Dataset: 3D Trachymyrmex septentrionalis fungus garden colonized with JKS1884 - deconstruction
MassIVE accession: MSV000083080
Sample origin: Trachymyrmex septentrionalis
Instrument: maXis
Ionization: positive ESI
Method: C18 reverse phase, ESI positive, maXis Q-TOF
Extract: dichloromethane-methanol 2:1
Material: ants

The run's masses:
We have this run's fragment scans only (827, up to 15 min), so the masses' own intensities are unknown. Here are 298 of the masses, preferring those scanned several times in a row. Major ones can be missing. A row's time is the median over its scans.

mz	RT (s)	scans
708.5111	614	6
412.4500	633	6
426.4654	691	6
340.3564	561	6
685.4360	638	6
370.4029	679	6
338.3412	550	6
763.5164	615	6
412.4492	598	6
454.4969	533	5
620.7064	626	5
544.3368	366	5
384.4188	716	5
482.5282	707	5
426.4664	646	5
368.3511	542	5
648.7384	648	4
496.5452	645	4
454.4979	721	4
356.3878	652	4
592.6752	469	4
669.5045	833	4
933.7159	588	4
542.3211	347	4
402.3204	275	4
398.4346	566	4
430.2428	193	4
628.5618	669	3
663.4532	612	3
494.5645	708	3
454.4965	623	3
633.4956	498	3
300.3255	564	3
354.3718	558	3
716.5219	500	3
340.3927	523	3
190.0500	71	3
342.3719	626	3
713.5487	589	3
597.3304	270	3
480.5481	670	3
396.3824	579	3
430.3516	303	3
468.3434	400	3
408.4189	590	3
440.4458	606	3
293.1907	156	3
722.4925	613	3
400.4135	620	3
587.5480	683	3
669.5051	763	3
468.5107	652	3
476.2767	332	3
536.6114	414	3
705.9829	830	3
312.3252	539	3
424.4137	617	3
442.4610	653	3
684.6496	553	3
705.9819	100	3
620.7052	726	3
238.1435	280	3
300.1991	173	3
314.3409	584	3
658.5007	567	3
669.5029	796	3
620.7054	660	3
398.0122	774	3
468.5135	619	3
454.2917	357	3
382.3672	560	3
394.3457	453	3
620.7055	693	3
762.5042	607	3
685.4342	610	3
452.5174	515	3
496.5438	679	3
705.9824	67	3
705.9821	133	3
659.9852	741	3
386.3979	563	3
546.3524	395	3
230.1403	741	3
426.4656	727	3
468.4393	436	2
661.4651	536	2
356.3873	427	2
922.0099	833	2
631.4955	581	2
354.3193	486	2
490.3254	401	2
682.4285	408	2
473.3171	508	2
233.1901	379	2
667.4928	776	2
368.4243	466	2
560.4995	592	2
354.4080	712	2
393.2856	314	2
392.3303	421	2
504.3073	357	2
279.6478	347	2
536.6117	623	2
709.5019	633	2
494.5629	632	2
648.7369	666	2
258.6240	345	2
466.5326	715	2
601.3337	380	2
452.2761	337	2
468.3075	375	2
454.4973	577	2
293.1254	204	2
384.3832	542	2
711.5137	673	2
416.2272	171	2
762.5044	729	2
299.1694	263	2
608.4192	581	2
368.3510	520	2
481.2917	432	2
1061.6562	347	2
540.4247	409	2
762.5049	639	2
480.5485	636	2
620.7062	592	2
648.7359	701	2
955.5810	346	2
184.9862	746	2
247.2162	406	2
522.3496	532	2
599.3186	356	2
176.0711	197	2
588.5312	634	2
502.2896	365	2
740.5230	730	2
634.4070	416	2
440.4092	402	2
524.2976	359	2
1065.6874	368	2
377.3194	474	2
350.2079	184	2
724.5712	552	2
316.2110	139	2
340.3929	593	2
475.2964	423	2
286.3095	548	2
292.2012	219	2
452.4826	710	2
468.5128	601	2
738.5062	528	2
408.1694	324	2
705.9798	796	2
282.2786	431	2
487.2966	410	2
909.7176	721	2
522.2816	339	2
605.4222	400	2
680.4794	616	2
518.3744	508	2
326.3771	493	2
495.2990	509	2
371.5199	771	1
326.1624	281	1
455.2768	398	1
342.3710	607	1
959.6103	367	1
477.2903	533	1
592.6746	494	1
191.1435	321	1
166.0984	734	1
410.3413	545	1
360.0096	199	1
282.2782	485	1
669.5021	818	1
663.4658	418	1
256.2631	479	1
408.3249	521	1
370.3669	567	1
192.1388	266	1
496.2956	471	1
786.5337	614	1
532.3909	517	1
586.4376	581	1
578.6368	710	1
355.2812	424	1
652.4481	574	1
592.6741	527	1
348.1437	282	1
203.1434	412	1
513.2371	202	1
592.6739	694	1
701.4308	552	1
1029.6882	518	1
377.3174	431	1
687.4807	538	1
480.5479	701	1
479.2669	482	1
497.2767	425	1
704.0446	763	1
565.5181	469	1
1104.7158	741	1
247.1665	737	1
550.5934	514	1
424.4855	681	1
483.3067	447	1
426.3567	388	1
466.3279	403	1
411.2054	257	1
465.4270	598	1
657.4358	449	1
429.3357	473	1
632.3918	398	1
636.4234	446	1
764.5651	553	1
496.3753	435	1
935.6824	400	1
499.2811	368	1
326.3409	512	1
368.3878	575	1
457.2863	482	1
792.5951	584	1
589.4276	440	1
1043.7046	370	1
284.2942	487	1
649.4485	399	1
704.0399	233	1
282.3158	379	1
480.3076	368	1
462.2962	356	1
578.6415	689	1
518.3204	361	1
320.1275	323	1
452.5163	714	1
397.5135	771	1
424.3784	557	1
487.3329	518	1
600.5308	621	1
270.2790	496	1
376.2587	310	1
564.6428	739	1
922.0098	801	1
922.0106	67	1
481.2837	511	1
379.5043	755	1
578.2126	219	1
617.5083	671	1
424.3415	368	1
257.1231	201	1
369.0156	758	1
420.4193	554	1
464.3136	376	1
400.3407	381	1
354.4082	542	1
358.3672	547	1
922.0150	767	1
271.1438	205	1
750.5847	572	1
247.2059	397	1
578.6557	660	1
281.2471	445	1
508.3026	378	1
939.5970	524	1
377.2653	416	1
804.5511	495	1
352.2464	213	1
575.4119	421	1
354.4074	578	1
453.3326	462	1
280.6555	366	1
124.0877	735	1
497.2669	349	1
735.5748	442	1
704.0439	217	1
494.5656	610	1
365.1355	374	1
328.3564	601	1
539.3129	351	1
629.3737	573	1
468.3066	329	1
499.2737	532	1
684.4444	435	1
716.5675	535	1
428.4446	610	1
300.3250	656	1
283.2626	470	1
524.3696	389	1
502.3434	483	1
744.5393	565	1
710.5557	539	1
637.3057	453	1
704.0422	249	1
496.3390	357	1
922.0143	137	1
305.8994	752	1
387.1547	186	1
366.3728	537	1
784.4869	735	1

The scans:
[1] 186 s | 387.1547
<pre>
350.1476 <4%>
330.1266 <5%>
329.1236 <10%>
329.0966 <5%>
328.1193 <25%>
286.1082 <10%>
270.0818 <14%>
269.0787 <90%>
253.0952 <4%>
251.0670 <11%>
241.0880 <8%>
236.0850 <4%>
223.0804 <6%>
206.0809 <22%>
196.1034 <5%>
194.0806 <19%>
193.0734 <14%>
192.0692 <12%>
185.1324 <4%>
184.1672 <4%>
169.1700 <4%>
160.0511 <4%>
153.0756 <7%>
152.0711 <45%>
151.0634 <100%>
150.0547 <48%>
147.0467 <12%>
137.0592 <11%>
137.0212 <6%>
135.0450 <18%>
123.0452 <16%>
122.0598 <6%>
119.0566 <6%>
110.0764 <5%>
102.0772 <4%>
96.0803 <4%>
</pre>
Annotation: Tentatively N-Acetyldopamine dimer-3, CC(=O)NCCc1ccc2c(c1)OC(NC(C)=O)C(c1ccc(O)c(O)c1)O2 or a related isomer (C20H22N2O6, [M+H]+).
Assigned peaks: m/z 96.0803 C6H10N+; m/z 122.0598 C7H8NO+; m/z 123.0452 C7H7O2+; m/z 135.0450 C8H7O2+; m/z 137.0592 C8H9O2+; m/z 150.0547 C8H8NO2+; m/z 151.0634 C8H9NO2+•; m/z 152.0711 C8H10NO2+; m/z 192.0692 C13H8N2+•; m/z 193.0734 C10H11NO3+•; m/z 194.0806 C10H12NO3+; m/z 206.0809 C11H12NO3+; m/z 251.0670 C11H11N2O5+; m/z 269.0787 C11H13N2O6+; m/z 286.1082 C16H16NO4+; m/z 328.1193 C18H18NO5+ (loss of C2H5NO)
Chance of each structure for C20H22N2O6 [M+H]+: N-Acetyldopamine dimer-3, CC(=O)NCCc1ccc2c(c1)OC(NC(C)=O)C(c1ccc(O)c(O)c1)O2, p=0.38; N-Acetyldopamine dimer-1, CC(=O)NCCc1ccc2c(c1)OC(c1ccc(O)c(O)c1)C(NC(C)=O)O2, p=0.35; something else, p=0.27

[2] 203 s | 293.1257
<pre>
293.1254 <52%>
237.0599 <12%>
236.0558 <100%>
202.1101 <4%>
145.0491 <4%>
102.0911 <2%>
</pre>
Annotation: [M+Na]+ of C16H18N2O2, probably Quinolactacin A, CCC(C)C1N=C(O)c2c1n(C)c1ccccc1c2=O.
Assigned peaks: m/z 236.0558 C12H9N2NaO2+•; m/z 293.1254 C16H18N2NaO2+ precursor
Chance of each structure for C16H18N2O2 [M+Na]+: Quinolactacin A, CCC(C)C1N=C(O)c2c1n(C)c1ccccc1c2=O, p=0.74; Quinolactacin E, CC(C)CC1NC(=O)c2c1n(C)c1ccccc1c2=O, p=0.04; something else, p=0.22

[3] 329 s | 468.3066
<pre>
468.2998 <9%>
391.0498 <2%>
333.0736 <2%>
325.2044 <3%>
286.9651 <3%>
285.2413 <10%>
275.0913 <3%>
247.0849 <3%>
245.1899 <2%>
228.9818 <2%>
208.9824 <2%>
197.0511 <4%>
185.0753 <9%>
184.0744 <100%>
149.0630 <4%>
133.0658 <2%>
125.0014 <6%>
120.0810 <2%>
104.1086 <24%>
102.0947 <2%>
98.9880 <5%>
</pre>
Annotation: Fragments are those of a lysophosphatidylcholine. Mass fits LPC 14:0, C22H46NO7P, as [M+H]+.
Assigned peaks: m/z 184.0744 C5H15NO4P+

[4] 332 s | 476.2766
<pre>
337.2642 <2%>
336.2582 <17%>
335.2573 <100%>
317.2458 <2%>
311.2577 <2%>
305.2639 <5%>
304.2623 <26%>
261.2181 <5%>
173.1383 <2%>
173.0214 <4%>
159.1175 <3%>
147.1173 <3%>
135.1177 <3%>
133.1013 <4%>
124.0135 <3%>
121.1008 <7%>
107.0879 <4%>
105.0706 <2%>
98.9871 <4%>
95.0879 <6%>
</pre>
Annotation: Fragments are those of a lysophosphatidylethanolamine. Mass fits LPE 18:3, C23H42NO7P, as [M+H]+. The chain is known only by its carbons and double bonds.
Assigned peaks: m/z 121.1008 C9H13+; m/z 173.0214 C3H10O6P+; m/z 335.2573 C21H35O3+

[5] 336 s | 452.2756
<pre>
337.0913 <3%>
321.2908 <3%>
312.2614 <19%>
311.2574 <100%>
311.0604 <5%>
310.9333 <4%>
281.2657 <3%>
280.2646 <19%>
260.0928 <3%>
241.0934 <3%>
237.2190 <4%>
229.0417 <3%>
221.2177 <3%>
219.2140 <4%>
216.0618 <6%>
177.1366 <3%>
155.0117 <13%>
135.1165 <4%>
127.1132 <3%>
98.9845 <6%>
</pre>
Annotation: [M+H]+ of LPE 16:1, C21H42NO7P (rule-based lipid annotation).
Assigned peaks: m/z 98.9845 H4O4P+; m/z 280.2646 C18H34NO+; m/z 311.2574 C19H35O3+

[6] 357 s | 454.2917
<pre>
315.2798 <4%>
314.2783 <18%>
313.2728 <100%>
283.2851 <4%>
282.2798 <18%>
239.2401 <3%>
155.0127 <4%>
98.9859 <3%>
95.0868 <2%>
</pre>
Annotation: Fragments are those of a lysophosphatidylethanolamine. Mass fits LPE 16:0, C21H44NO7P, as [M+H]+.
Assigned peaks: m/z 282.2798 C18H36NO+; m/z 313.2728 C19H37O3+

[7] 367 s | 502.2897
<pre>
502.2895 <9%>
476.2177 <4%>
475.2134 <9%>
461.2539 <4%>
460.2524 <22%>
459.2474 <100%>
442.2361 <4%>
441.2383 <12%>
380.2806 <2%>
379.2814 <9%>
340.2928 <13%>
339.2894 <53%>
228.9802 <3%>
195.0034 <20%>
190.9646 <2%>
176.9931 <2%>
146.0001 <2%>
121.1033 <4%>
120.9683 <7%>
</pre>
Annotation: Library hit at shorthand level: LPE 18:1 | C23H46NO7P | [M+Na]+.
Assigned peaks: m/z 120.9683 C2H2O4P+; m/z 146.0001 C4H5NO3P+; m/z 176.9931 C3H7NaO5P+; m/z 195.0034 C3H9NaO6P+; m/z 339.2894 C21H39O3+; m/z 379.2814 C21H40NaO4+; m/z 380.2806 C22H38NO4+; m/z 441.2383 C21H39NaO6P+ (loss of C2H7NO); m/z 459.2474 C21H41NaO7P+ (loss of C2H5N); m/z 502.2895 C23H46NNaO7P+ precursor

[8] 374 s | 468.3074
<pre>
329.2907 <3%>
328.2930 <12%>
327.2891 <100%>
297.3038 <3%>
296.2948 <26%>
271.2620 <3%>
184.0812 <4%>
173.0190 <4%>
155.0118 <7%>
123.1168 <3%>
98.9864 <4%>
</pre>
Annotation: Fragments are those of a lysophosphatidylethanolamine. Mass fits LPE 17:0, C22H46NO7P, as [M+H]+.
Assigned peaks: m/z 296.2948 C19H38NO+; m/z 327.2891 C20H39O3+

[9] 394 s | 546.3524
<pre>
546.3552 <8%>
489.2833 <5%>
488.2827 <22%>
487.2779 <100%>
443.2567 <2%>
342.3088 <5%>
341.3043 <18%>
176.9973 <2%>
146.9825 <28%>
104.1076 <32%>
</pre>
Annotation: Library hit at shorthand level: LPC 18:0 | C26H54NO7P | [M+Na]+.
Assigned peaks: m/z 104.1076 C5H14NO+; m/z 146.9825 C2H5NaO4P+; m/z 341.3043 C21H41O3+; m/z 487.2779 C23H45NaO7P+ (loss of C3H9N); m/z 546.3552 C26H54NNaO7P+ precursor

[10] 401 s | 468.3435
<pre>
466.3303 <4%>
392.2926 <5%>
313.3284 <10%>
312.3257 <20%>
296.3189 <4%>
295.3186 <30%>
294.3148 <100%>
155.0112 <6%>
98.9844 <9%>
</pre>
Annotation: Probably LPE O-18:0, C23H50NO6P, as [M+H]+.
Assigned peaks: m/z 98.9844 H4O4P+; m/z 155.0112 C3H8O5P+; m/z 294.3148 C20H40N+; m/z 312.3257 C20H42NO+; m/z 392.2926 C20H43NO4P+ (loss of C3H8O2)

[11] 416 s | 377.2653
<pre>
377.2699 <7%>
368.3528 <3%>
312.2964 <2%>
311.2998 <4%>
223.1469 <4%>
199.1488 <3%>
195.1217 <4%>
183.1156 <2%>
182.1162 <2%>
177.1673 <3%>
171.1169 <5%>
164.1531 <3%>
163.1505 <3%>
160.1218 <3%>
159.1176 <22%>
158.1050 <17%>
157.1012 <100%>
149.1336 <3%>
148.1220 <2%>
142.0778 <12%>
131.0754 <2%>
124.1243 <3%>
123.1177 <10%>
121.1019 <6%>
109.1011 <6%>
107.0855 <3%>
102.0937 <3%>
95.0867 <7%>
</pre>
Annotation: Probably MG 18:2, C21H38O4, as [M+Na]+. This ion alone may not settle the call.
Assigned peaks: m/z 109.1011 C8H13+; m/z 121.1019 C9H13+; m/z 123.1177 C9H15+; m/z 142.0778 C11H10+•; m/z 157.1012 C12H13+; m/z 159.1176 C12H15+; m/z 171.1169 C13H15+; m/z 377.2699 C21H38NaO4+ precursor

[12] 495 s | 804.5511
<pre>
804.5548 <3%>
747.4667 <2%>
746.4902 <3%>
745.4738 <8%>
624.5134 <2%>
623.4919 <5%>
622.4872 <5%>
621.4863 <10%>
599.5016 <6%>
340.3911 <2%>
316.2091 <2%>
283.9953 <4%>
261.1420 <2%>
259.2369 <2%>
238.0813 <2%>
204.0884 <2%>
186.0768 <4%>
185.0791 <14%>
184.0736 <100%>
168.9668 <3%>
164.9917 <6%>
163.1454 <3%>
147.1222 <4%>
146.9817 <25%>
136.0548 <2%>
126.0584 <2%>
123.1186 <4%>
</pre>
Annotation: Probably PC 38:7, C46H78NO8P, as [M+H]+. A better scan would help confirm this.
Assigned peaks: m/z 184.0736 C5H15NO4P+; m/z 283.9953 C10H7NO7P+; m/z 599.5016 C39H67O4+; m/z 804.5548 C46H79NO8P+ precursor

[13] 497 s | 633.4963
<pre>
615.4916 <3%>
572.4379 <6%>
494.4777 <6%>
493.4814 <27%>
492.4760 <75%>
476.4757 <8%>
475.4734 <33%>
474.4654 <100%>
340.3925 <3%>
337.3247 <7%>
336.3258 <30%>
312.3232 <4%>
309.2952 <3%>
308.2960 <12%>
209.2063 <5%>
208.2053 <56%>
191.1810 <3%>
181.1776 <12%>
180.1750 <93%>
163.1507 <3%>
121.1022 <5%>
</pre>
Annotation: Probably PE-Cer 32:1;O2, C34H69N2O6P, as [M+H]+.
Assigned peaks: m/z 121.1022 C9H13+; m/z 180.1750 C12H22N+; m/z 208.2053 C14H26N+; m/z 308.2960 C20H38NO+; m/z 336.3258 C22H42NO+; m/z 474.4654 C32H60NO+; m/z 492.4760 C32H62NO2+

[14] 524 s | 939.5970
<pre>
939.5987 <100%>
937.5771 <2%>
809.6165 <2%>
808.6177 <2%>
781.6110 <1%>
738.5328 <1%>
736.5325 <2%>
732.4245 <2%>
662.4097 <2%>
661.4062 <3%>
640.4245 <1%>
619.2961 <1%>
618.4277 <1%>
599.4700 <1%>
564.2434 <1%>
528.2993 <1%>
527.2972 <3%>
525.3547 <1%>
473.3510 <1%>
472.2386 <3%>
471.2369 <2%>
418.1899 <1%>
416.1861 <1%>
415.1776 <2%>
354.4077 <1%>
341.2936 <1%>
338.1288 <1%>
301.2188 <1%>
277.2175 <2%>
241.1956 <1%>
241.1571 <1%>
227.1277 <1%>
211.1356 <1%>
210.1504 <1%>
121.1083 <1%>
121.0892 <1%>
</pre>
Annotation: [M+Na]+ of C56H84O10; best candidate, uncertain: CC(C)(C)c1cc(CCC(=O)OCC(CO)(COC(=O)CCc2cc(C(C)(C)C)c(O)c(C(C)(C)C)c2)COC(=O)CCc2cc(C(C)(C)C)c(O)c(C(C)(C)C)c2)cc(C(C)(C)C)c1O. This ion alone may not settle the call.
Assigned peaks: m/z 227.1277 C12H19O4+; m/z 241.1571 C15H22NaO+; m/z 241.1956 C18H25+; m/z 277.2175 C18H29O2+; m/z 338.1288 C22H19NaO2+•; m/z 415.1776 C23H27O7+; m/z 418.1899 C28H27NaO2+•; m/z 525.3547 C31H50NaO5+; m/z 527.2972 C29H44NaO7+; m/z 599.4700 C38H63O5+; m/z 661.4062 C39H58NaO7+; m/z 939.5987 C56H84NaO10+ precursor

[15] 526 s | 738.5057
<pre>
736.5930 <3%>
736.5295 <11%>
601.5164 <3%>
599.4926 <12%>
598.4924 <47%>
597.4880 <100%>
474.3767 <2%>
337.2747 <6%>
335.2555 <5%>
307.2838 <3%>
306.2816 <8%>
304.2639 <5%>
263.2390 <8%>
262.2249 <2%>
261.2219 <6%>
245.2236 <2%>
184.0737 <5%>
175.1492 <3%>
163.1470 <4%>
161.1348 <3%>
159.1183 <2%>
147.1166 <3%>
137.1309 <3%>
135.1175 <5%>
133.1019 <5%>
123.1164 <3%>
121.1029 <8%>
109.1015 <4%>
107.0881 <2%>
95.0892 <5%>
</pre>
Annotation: Level 3: PE 36:5 | C41H72NO8P | [M+H]+.
Assigned peaks: m/z 133.1019 C10H13+; m/z 135.1175 C10H15+; m/z 261.2219 C18H29O+; m/z 304.2639 C20H34NO+; m/z 337.2747 C21H37O3+; m/z 597.4880 C39H65O4+

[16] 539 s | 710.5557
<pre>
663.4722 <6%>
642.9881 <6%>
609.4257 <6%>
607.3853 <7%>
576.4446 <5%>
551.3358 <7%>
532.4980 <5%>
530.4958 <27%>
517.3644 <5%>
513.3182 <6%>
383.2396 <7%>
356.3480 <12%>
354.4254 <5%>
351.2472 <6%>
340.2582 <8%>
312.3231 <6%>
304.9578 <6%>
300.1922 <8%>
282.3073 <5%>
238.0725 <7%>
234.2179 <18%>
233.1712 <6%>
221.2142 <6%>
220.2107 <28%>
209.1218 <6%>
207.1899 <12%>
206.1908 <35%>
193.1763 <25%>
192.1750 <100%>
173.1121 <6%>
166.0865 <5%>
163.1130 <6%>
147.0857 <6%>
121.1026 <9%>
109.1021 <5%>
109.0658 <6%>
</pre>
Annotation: Probably HexCer 35:3;O2, C41H75NO8, as [M+H]+.
Assigned peaks: m/z 109.0658 C7H9O+; m/z 109.1021 C8H13+; m/z 166.0865 C9H12NO2+; m/z 192.1750 C13H22N+; m/z 206.1908 C14H24N+; m/z 238.0725 C11H12NO5+; m/z 383.2396 C28H31O+; m/z 530.4958 C35H64NO2+

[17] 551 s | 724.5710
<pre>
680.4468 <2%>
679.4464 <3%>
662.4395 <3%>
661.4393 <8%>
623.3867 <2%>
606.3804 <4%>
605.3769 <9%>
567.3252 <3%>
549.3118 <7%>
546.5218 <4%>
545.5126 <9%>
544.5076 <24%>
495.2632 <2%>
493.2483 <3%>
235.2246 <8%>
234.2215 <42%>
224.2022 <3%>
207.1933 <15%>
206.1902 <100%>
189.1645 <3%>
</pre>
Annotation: A weak lead: HexCer 36:3;O2, C42H77NO8, [M+H]+.
Assigned peaks: m/z 206.1902 C14H24N+; m/z 234.2215 C16H28N+

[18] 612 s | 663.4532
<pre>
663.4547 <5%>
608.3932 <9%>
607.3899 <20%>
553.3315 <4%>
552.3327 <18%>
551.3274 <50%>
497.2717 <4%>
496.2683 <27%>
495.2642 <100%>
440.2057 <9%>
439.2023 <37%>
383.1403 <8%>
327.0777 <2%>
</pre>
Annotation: Neutral formula C42H63O4P ([M+H]+); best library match Tris(2,4-di-tert-butylphenyl)phosphate, SMILES CC(C)(C)c1ccc(OP(=O)(Oc2ccc(C(C)(C)C)cc2C(C)(C)C)Oc2ccc(C(C)(C)C)cc2C(C)(C)C)c(C(C)(C)C)c1.
Assigned peaks: m/z 327.0777 C18H16O4P+; m/z 383.1403 C22H24O4P+; m/z 439.2023 C26H32O4P+; m/z 551.3274 C34H48O4P+; m/z 607.3899 C38H56O4P+ (loss of C4H8); m/z 663.4547 C42H64O4P+ precursor

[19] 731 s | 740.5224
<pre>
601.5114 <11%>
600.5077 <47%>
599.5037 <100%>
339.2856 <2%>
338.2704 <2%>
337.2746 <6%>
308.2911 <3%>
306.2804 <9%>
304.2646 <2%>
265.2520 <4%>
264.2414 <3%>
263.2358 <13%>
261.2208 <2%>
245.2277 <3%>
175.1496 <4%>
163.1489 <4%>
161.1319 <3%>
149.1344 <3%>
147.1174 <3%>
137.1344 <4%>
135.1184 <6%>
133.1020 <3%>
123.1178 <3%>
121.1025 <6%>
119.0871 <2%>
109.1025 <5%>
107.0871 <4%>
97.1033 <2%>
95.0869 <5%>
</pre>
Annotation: Lipid: PE 36:4 (C41H74NO8P, [M+H]+).
Assigned peaks: m/z 306.2804 C20H36NO+; m/z 337.2746 C21H37O3+; m/z 599.5037 C39H67O4+

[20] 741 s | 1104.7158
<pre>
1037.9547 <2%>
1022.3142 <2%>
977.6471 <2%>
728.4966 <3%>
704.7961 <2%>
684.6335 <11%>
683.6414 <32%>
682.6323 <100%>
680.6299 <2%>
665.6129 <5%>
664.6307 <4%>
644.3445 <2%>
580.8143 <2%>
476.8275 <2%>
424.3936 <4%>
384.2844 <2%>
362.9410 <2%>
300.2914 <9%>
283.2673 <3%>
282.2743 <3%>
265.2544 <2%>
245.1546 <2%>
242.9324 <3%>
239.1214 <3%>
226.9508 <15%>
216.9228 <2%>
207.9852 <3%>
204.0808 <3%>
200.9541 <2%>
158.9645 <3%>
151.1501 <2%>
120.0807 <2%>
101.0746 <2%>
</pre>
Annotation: Tentatively MIPC-D (C24), CCCCCCCCCCCCCCCCCCCCCC(O)C(O)C(=O)NC(COP(=O)(O)OC1C(O)C(O)C(O)C(O)C1OC1OC(CO)C(O)C(O)C1O)C(O)C(O)CCCCCCCCCCCCCC or a related isomer (C54H106NO19P, [M+H]+).
Assigned peaks: m/z 300.2914 C18H38NO2+; m/z 682.6323 C42H84NO5+
Chance of each structure for C54H106NO19P [M+H]+: MIPC-D (C24), CCCCCCCCCCCCCCCCCCCCCC(O)C(O)C(=O)NC(COP(=O)(O)OC1C(O)C(O)C(O)C(O)C1OC1OC(CO)C(O)C(O)C1O)C(O)C(O)CCCCCCCCCCCCCC, p=0.10; something else, p=0.90

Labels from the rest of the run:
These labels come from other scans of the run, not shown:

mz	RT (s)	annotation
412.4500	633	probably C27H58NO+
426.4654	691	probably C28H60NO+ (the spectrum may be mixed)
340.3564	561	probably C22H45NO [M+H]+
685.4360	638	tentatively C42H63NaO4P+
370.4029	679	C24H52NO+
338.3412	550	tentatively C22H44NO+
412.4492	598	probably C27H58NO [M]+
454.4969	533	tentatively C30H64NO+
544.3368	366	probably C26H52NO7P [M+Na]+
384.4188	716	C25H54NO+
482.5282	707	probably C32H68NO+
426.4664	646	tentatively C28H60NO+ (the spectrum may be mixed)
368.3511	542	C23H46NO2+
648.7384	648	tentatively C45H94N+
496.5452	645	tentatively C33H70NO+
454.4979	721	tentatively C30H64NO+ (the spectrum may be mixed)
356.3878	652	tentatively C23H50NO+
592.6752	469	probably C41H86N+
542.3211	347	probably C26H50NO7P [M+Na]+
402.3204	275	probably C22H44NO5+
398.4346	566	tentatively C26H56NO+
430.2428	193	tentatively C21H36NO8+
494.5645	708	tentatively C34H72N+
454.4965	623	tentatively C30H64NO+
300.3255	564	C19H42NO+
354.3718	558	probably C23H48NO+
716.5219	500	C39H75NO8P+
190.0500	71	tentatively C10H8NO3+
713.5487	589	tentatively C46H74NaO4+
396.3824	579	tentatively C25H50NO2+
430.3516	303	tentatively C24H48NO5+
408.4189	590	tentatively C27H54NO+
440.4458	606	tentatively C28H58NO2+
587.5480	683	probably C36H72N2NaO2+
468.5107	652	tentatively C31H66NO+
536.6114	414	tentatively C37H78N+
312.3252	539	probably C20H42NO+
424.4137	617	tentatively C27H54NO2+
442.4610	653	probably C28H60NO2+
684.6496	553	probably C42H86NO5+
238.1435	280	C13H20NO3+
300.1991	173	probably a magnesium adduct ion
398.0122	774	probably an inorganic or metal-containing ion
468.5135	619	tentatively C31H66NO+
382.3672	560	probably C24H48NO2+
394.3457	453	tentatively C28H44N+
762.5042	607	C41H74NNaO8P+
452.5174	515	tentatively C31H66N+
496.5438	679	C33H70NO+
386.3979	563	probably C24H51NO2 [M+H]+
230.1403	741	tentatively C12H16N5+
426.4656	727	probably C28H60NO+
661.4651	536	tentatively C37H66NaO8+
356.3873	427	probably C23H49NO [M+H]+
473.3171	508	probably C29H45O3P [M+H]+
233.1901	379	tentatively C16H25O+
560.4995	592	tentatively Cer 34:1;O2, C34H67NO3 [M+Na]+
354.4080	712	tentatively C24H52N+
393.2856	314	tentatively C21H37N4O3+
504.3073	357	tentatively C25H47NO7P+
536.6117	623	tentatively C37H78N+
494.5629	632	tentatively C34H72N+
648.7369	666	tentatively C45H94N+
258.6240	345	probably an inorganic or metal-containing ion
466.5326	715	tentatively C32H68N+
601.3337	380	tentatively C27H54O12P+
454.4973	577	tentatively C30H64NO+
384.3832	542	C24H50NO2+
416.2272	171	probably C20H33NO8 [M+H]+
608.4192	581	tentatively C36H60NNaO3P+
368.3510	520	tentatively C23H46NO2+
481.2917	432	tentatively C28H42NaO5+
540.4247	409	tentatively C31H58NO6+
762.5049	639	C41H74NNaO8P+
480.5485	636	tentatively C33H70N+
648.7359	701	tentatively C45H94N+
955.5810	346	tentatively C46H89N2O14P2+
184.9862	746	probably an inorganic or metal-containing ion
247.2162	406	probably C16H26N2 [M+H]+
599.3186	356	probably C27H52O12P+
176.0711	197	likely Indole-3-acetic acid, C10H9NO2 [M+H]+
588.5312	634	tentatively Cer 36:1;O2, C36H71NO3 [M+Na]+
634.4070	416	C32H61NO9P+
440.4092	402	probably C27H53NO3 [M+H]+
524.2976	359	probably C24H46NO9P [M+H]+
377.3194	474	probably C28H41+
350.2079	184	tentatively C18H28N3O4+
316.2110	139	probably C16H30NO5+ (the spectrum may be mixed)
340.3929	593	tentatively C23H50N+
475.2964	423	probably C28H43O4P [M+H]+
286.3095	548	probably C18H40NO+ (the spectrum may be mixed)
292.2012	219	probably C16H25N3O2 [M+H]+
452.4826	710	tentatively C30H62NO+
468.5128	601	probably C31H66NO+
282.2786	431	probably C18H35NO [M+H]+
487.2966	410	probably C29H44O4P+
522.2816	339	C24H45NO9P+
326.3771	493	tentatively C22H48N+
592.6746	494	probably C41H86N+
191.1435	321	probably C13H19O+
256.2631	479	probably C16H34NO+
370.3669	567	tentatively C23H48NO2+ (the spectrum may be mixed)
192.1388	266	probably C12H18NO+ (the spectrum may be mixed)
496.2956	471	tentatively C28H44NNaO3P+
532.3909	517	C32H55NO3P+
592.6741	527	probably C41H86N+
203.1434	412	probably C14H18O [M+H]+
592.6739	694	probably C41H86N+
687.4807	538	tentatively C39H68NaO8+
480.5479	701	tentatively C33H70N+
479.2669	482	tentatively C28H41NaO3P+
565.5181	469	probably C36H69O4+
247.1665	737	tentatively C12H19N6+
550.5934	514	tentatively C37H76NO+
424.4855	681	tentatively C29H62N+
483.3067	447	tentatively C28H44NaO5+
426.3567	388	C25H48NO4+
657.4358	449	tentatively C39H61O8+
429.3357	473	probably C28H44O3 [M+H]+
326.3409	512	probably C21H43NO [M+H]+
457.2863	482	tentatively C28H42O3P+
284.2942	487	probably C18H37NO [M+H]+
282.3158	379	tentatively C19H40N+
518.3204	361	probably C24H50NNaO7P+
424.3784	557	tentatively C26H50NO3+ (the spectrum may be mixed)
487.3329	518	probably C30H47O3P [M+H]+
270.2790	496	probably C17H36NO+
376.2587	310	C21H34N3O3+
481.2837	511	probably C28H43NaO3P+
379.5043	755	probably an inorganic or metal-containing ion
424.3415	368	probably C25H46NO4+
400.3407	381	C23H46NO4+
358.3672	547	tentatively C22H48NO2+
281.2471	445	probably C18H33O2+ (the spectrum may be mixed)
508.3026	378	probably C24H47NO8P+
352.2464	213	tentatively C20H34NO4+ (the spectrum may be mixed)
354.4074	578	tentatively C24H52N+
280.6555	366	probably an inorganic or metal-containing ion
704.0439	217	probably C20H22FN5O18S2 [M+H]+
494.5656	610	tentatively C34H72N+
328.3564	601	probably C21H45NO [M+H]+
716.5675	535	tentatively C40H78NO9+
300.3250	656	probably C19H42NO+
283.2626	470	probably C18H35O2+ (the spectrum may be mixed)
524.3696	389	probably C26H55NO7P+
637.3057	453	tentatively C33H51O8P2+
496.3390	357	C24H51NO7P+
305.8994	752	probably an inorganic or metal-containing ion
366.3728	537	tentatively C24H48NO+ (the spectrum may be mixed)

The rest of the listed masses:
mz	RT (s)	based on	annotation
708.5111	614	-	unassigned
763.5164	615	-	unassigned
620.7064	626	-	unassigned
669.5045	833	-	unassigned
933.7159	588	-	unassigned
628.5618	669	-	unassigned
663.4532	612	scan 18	putatively Tris(2,4-di-tert-butylphenyl)phosphate, C42H63O4P [M+H]+, usually a lab contaminant
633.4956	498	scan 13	likely PE-Cer 32:1;O2, C34H69N2O6P [M+H]+
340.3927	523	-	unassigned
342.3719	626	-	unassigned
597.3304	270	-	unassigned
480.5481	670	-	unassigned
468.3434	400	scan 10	likely LPE O-18:0, C23H50NO6P [M+H]+
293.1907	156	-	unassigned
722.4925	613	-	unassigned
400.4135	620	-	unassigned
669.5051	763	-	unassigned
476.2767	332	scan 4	LPE 18:3, C23H42NO7P [M+H]+
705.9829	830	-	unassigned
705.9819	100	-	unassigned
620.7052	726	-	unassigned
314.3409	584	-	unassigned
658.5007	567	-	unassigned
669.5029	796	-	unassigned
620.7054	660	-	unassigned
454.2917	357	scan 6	LPE 16:0, C21H44NO7P [M+H]+
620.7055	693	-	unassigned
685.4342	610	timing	probably [M+Na]+ of the molecule that gives 663.4532 (putatively Tris(2,4-di-tert-butylphenyl)phosphate), usually a lab contaminant
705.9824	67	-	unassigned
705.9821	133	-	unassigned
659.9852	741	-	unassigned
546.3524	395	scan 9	putatively LPC 18:0, C26H54NO7P [M+Na]+
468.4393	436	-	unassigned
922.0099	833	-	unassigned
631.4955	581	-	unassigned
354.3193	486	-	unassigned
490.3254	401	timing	probably [M+Na]+ of the molecule that gives 468.3434 (likely LPE O-18:0)
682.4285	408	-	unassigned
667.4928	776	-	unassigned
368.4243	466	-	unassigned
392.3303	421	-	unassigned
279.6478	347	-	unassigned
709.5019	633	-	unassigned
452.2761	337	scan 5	LPE 16:1, C21H42NO7P [M+H]+
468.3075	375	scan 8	LPE 17:0, C22H46NO7P [M+H]+
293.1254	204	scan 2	likely Quinolactacin A, C16H18N2O2 [M+Na]+
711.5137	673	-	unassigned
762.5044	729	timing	probably [M+Na]+ of the molecule that gives 740.5230 (PE 36:4)
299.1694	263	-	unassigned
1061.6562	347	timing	probably [2M+Na]+ of the molecule that gives 542.3211 (C26H50NO7P)
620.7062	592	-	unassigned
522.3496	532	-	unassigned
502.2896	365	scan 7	putatively LPE 18:1, C23H46NO7P [M+Na]+
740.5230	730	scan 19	PE 36:4, C41H74NO8P [M+H]+
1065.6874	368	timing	probably [2M+Na]+ of the molecule that gives 544.3368 (C26H52NO7P)
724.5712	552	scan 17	tentatively HexCer 36:3;O2, C42H77NO8 [M+H]+
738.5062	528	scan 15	PE 36:5, C41H72NO8P [M+H]+
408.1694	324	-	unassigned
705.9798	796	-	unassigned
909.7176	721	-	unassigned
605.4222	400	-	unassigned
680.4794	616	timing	probably [M+NH4]+ of the molecule that gives 663.4532 (putatively Tris(2,4-di-tert-butylphenyl)phosphate), usually a lab contaminant
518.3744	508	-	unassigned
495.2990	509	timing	probably [M+Na]+ of the molecule that gives 473.3171 (C29H45O3P)
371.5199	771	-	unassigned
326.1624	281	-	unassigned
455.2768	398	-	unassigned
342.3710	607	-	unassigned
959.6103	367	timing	probably [2M+H]+ of the molecule that gives 502.2896 (putatively LPE 18:1)
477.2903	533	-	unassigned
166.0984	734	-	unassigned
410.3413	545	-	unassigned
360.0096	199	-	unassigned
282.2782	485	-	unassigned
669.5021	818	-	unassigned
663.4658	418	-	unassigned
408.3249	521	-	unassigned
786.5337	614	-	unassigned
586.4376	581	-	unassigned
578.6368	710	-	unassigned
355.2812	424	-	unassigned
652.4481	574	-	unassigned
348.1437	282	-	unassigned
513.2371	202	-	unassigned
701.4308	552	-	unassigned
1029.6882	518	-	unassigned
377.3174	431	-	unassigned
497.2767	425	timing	probably [M+Na]+ of the molecule that gives 475.2964 (C28H43O4P)
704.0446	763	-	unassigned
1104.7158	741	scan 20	tentatively MIPC-D (C24) or an isomer, C54H106NO19P [M+H]+
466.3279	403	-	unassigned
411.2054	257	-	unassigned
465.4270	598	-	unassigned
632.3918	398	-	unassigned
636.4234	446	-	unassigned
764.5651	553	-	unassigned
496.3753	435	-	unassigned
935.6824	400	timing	probably [2M+H]+ of the molecule that gives 468.3434 (likely LPE O-18:0)
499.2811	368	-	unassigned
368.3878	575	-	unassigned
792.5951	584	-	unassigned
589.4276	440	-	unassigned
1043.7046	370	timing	probably [2M+H]+ of the molecule that gives 544.3368 (C26H52NO7P)
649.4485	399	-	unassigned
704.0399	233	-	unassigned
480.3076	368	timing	probably [M+H]+ of the molecule that gives 502.2896 (putatively LPE 18:1)
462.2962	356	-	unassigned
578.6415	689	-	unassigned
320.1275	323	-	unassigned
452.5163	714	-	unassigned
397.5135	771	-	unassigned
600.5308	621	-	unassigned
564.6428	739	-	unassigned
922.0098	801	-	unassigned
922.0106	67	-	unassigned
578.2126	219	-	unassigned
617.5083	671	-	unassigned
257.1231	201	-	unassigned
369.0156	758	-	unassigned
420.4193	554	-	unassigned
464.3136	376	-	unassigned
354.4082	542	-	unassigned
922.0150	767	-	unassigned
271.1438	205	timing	probably [M+H]+ of the molecule that gives 293.1254 (likely Quinolactacin A)
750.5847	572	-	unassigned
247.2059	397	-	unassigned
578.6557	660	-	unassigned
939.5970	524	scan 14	tentatively CC(C)(C)c1cc(CCC(=O)OCC(CO)(COC(=O)CCc2cc(C(C)(C)C)c(O)c(C(C)(C)C)c2)COC(=O)CCc2cc(C(C)(C)C)c(O)c(C(C)(C)C)c2)cc(C(C)(C)C)c1O, C56H84O10 [M+Na]+, usually a lab contaminant
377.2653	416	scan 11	likely MG 18:2, C21H38O4 [M+Na]+
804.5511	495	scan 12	likely PC 38:7, C46H78NO8P [M+H]+
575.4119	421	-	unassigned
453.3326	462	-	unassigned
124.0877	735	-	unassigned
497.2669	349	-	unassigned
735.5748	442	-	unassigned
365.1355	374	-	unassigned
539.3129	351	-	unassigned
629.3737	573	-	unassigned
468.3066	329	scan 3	LPC 14:0, C22H46NO7P [M+H]+
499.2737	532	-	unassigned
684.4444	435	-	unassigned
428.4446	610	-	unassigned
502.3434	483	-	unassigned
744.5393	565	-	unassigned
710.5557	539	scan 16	likely HexCer 35:3;O2, C41H75NO8 [M+H]+
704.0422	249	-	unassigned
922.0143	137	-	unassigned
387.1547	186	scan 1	tentatively N-Acetyldopamine dimer-3 or an isomer, C20H22N2O6 [M+H]+
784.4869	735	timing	probably [M+2Na-H]+ of the molecule that gives 740.5230 (PE 36:4)

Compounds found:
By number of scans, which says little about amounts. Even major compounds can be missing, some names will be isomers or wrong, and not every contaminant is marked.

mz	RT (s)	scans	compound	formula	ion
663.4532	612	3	putatively Tris(2,4-di-tert-butylphenyl)phosphate, usually a lab contaminant	C42H63O4P	[M+H]+
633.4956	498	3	likely PE-Cer 32:1;O2	C34H69N2O6P	[M+H]+
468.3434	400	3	likely LPE O-18:0	C23H50NO6P	[M+H]+
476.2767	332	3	LPE 18:3	C23H42NO7P	[M+H]+
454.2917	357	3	LPE 16:0	C21H44NO7P	[M+H]+
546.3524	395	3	putatively LPC 18:0	C26H54NO7P	[M+Na]+
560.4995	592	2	tentatively Cer 34:1;O2	C34H67NO3	[M+Na]+
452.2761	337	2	LPE 16:1	C21H42NO7P	[M+H]+
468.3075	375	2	LPE 17:0	C22H46NO7P	[M+H]+
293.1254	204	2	likely Quinolactacin A	C16H18N2O2	[M+Na]+
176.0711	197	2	likely Indole-3-acetic acid	C10H9NO2	[M+H]+
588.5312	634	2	tentatively Cer 36:1;O2	C36H71NO3	[M+Na]+
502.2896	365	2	putatively LPE 18:1	C23H46NO7P	[M+Na]+
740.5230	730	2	PE 36:4	C41H74NO8P	[M+H]+
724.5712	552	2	tentatively HexCer 36:3;O2	C42H77NO8	[M+H]+
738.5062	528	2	PE 36:5	C41H72NO8P	[M+H]+
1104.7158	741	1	tentatively MIPC-D (C24) or an isomer	C54H106NO19P	[M+H]+
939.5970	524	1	tentatively CC(C)(C)c1cc(CCC(=O)OCC(CO)(COC(=O)CCc2cc(C(C)(C)C)c(O)c(C(C)(C)C)c2)COC(=O)CCc2cc(C(C)(C)C)c(O)c(C(C)(C)C)c2)cc(C(C)(C)C)c1O, usually a lab contaminant	C56H84O10	[M+Na]+
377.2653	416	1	likely MG 18:2	C21H38O4	[M+Na]+
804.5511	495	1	likely PC 38:7	C46H78NO8P	[M+H]+
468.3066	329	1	LPC 14:0	C22H46NO7P	[M+H]+
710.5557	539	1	likely HexCer 35:3;O2	C41H75NO8	[M+H]+
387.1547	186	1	tentatively N-Acetyldopamine dimer-3 or an isomer	C20H22N2O6	[M+H]+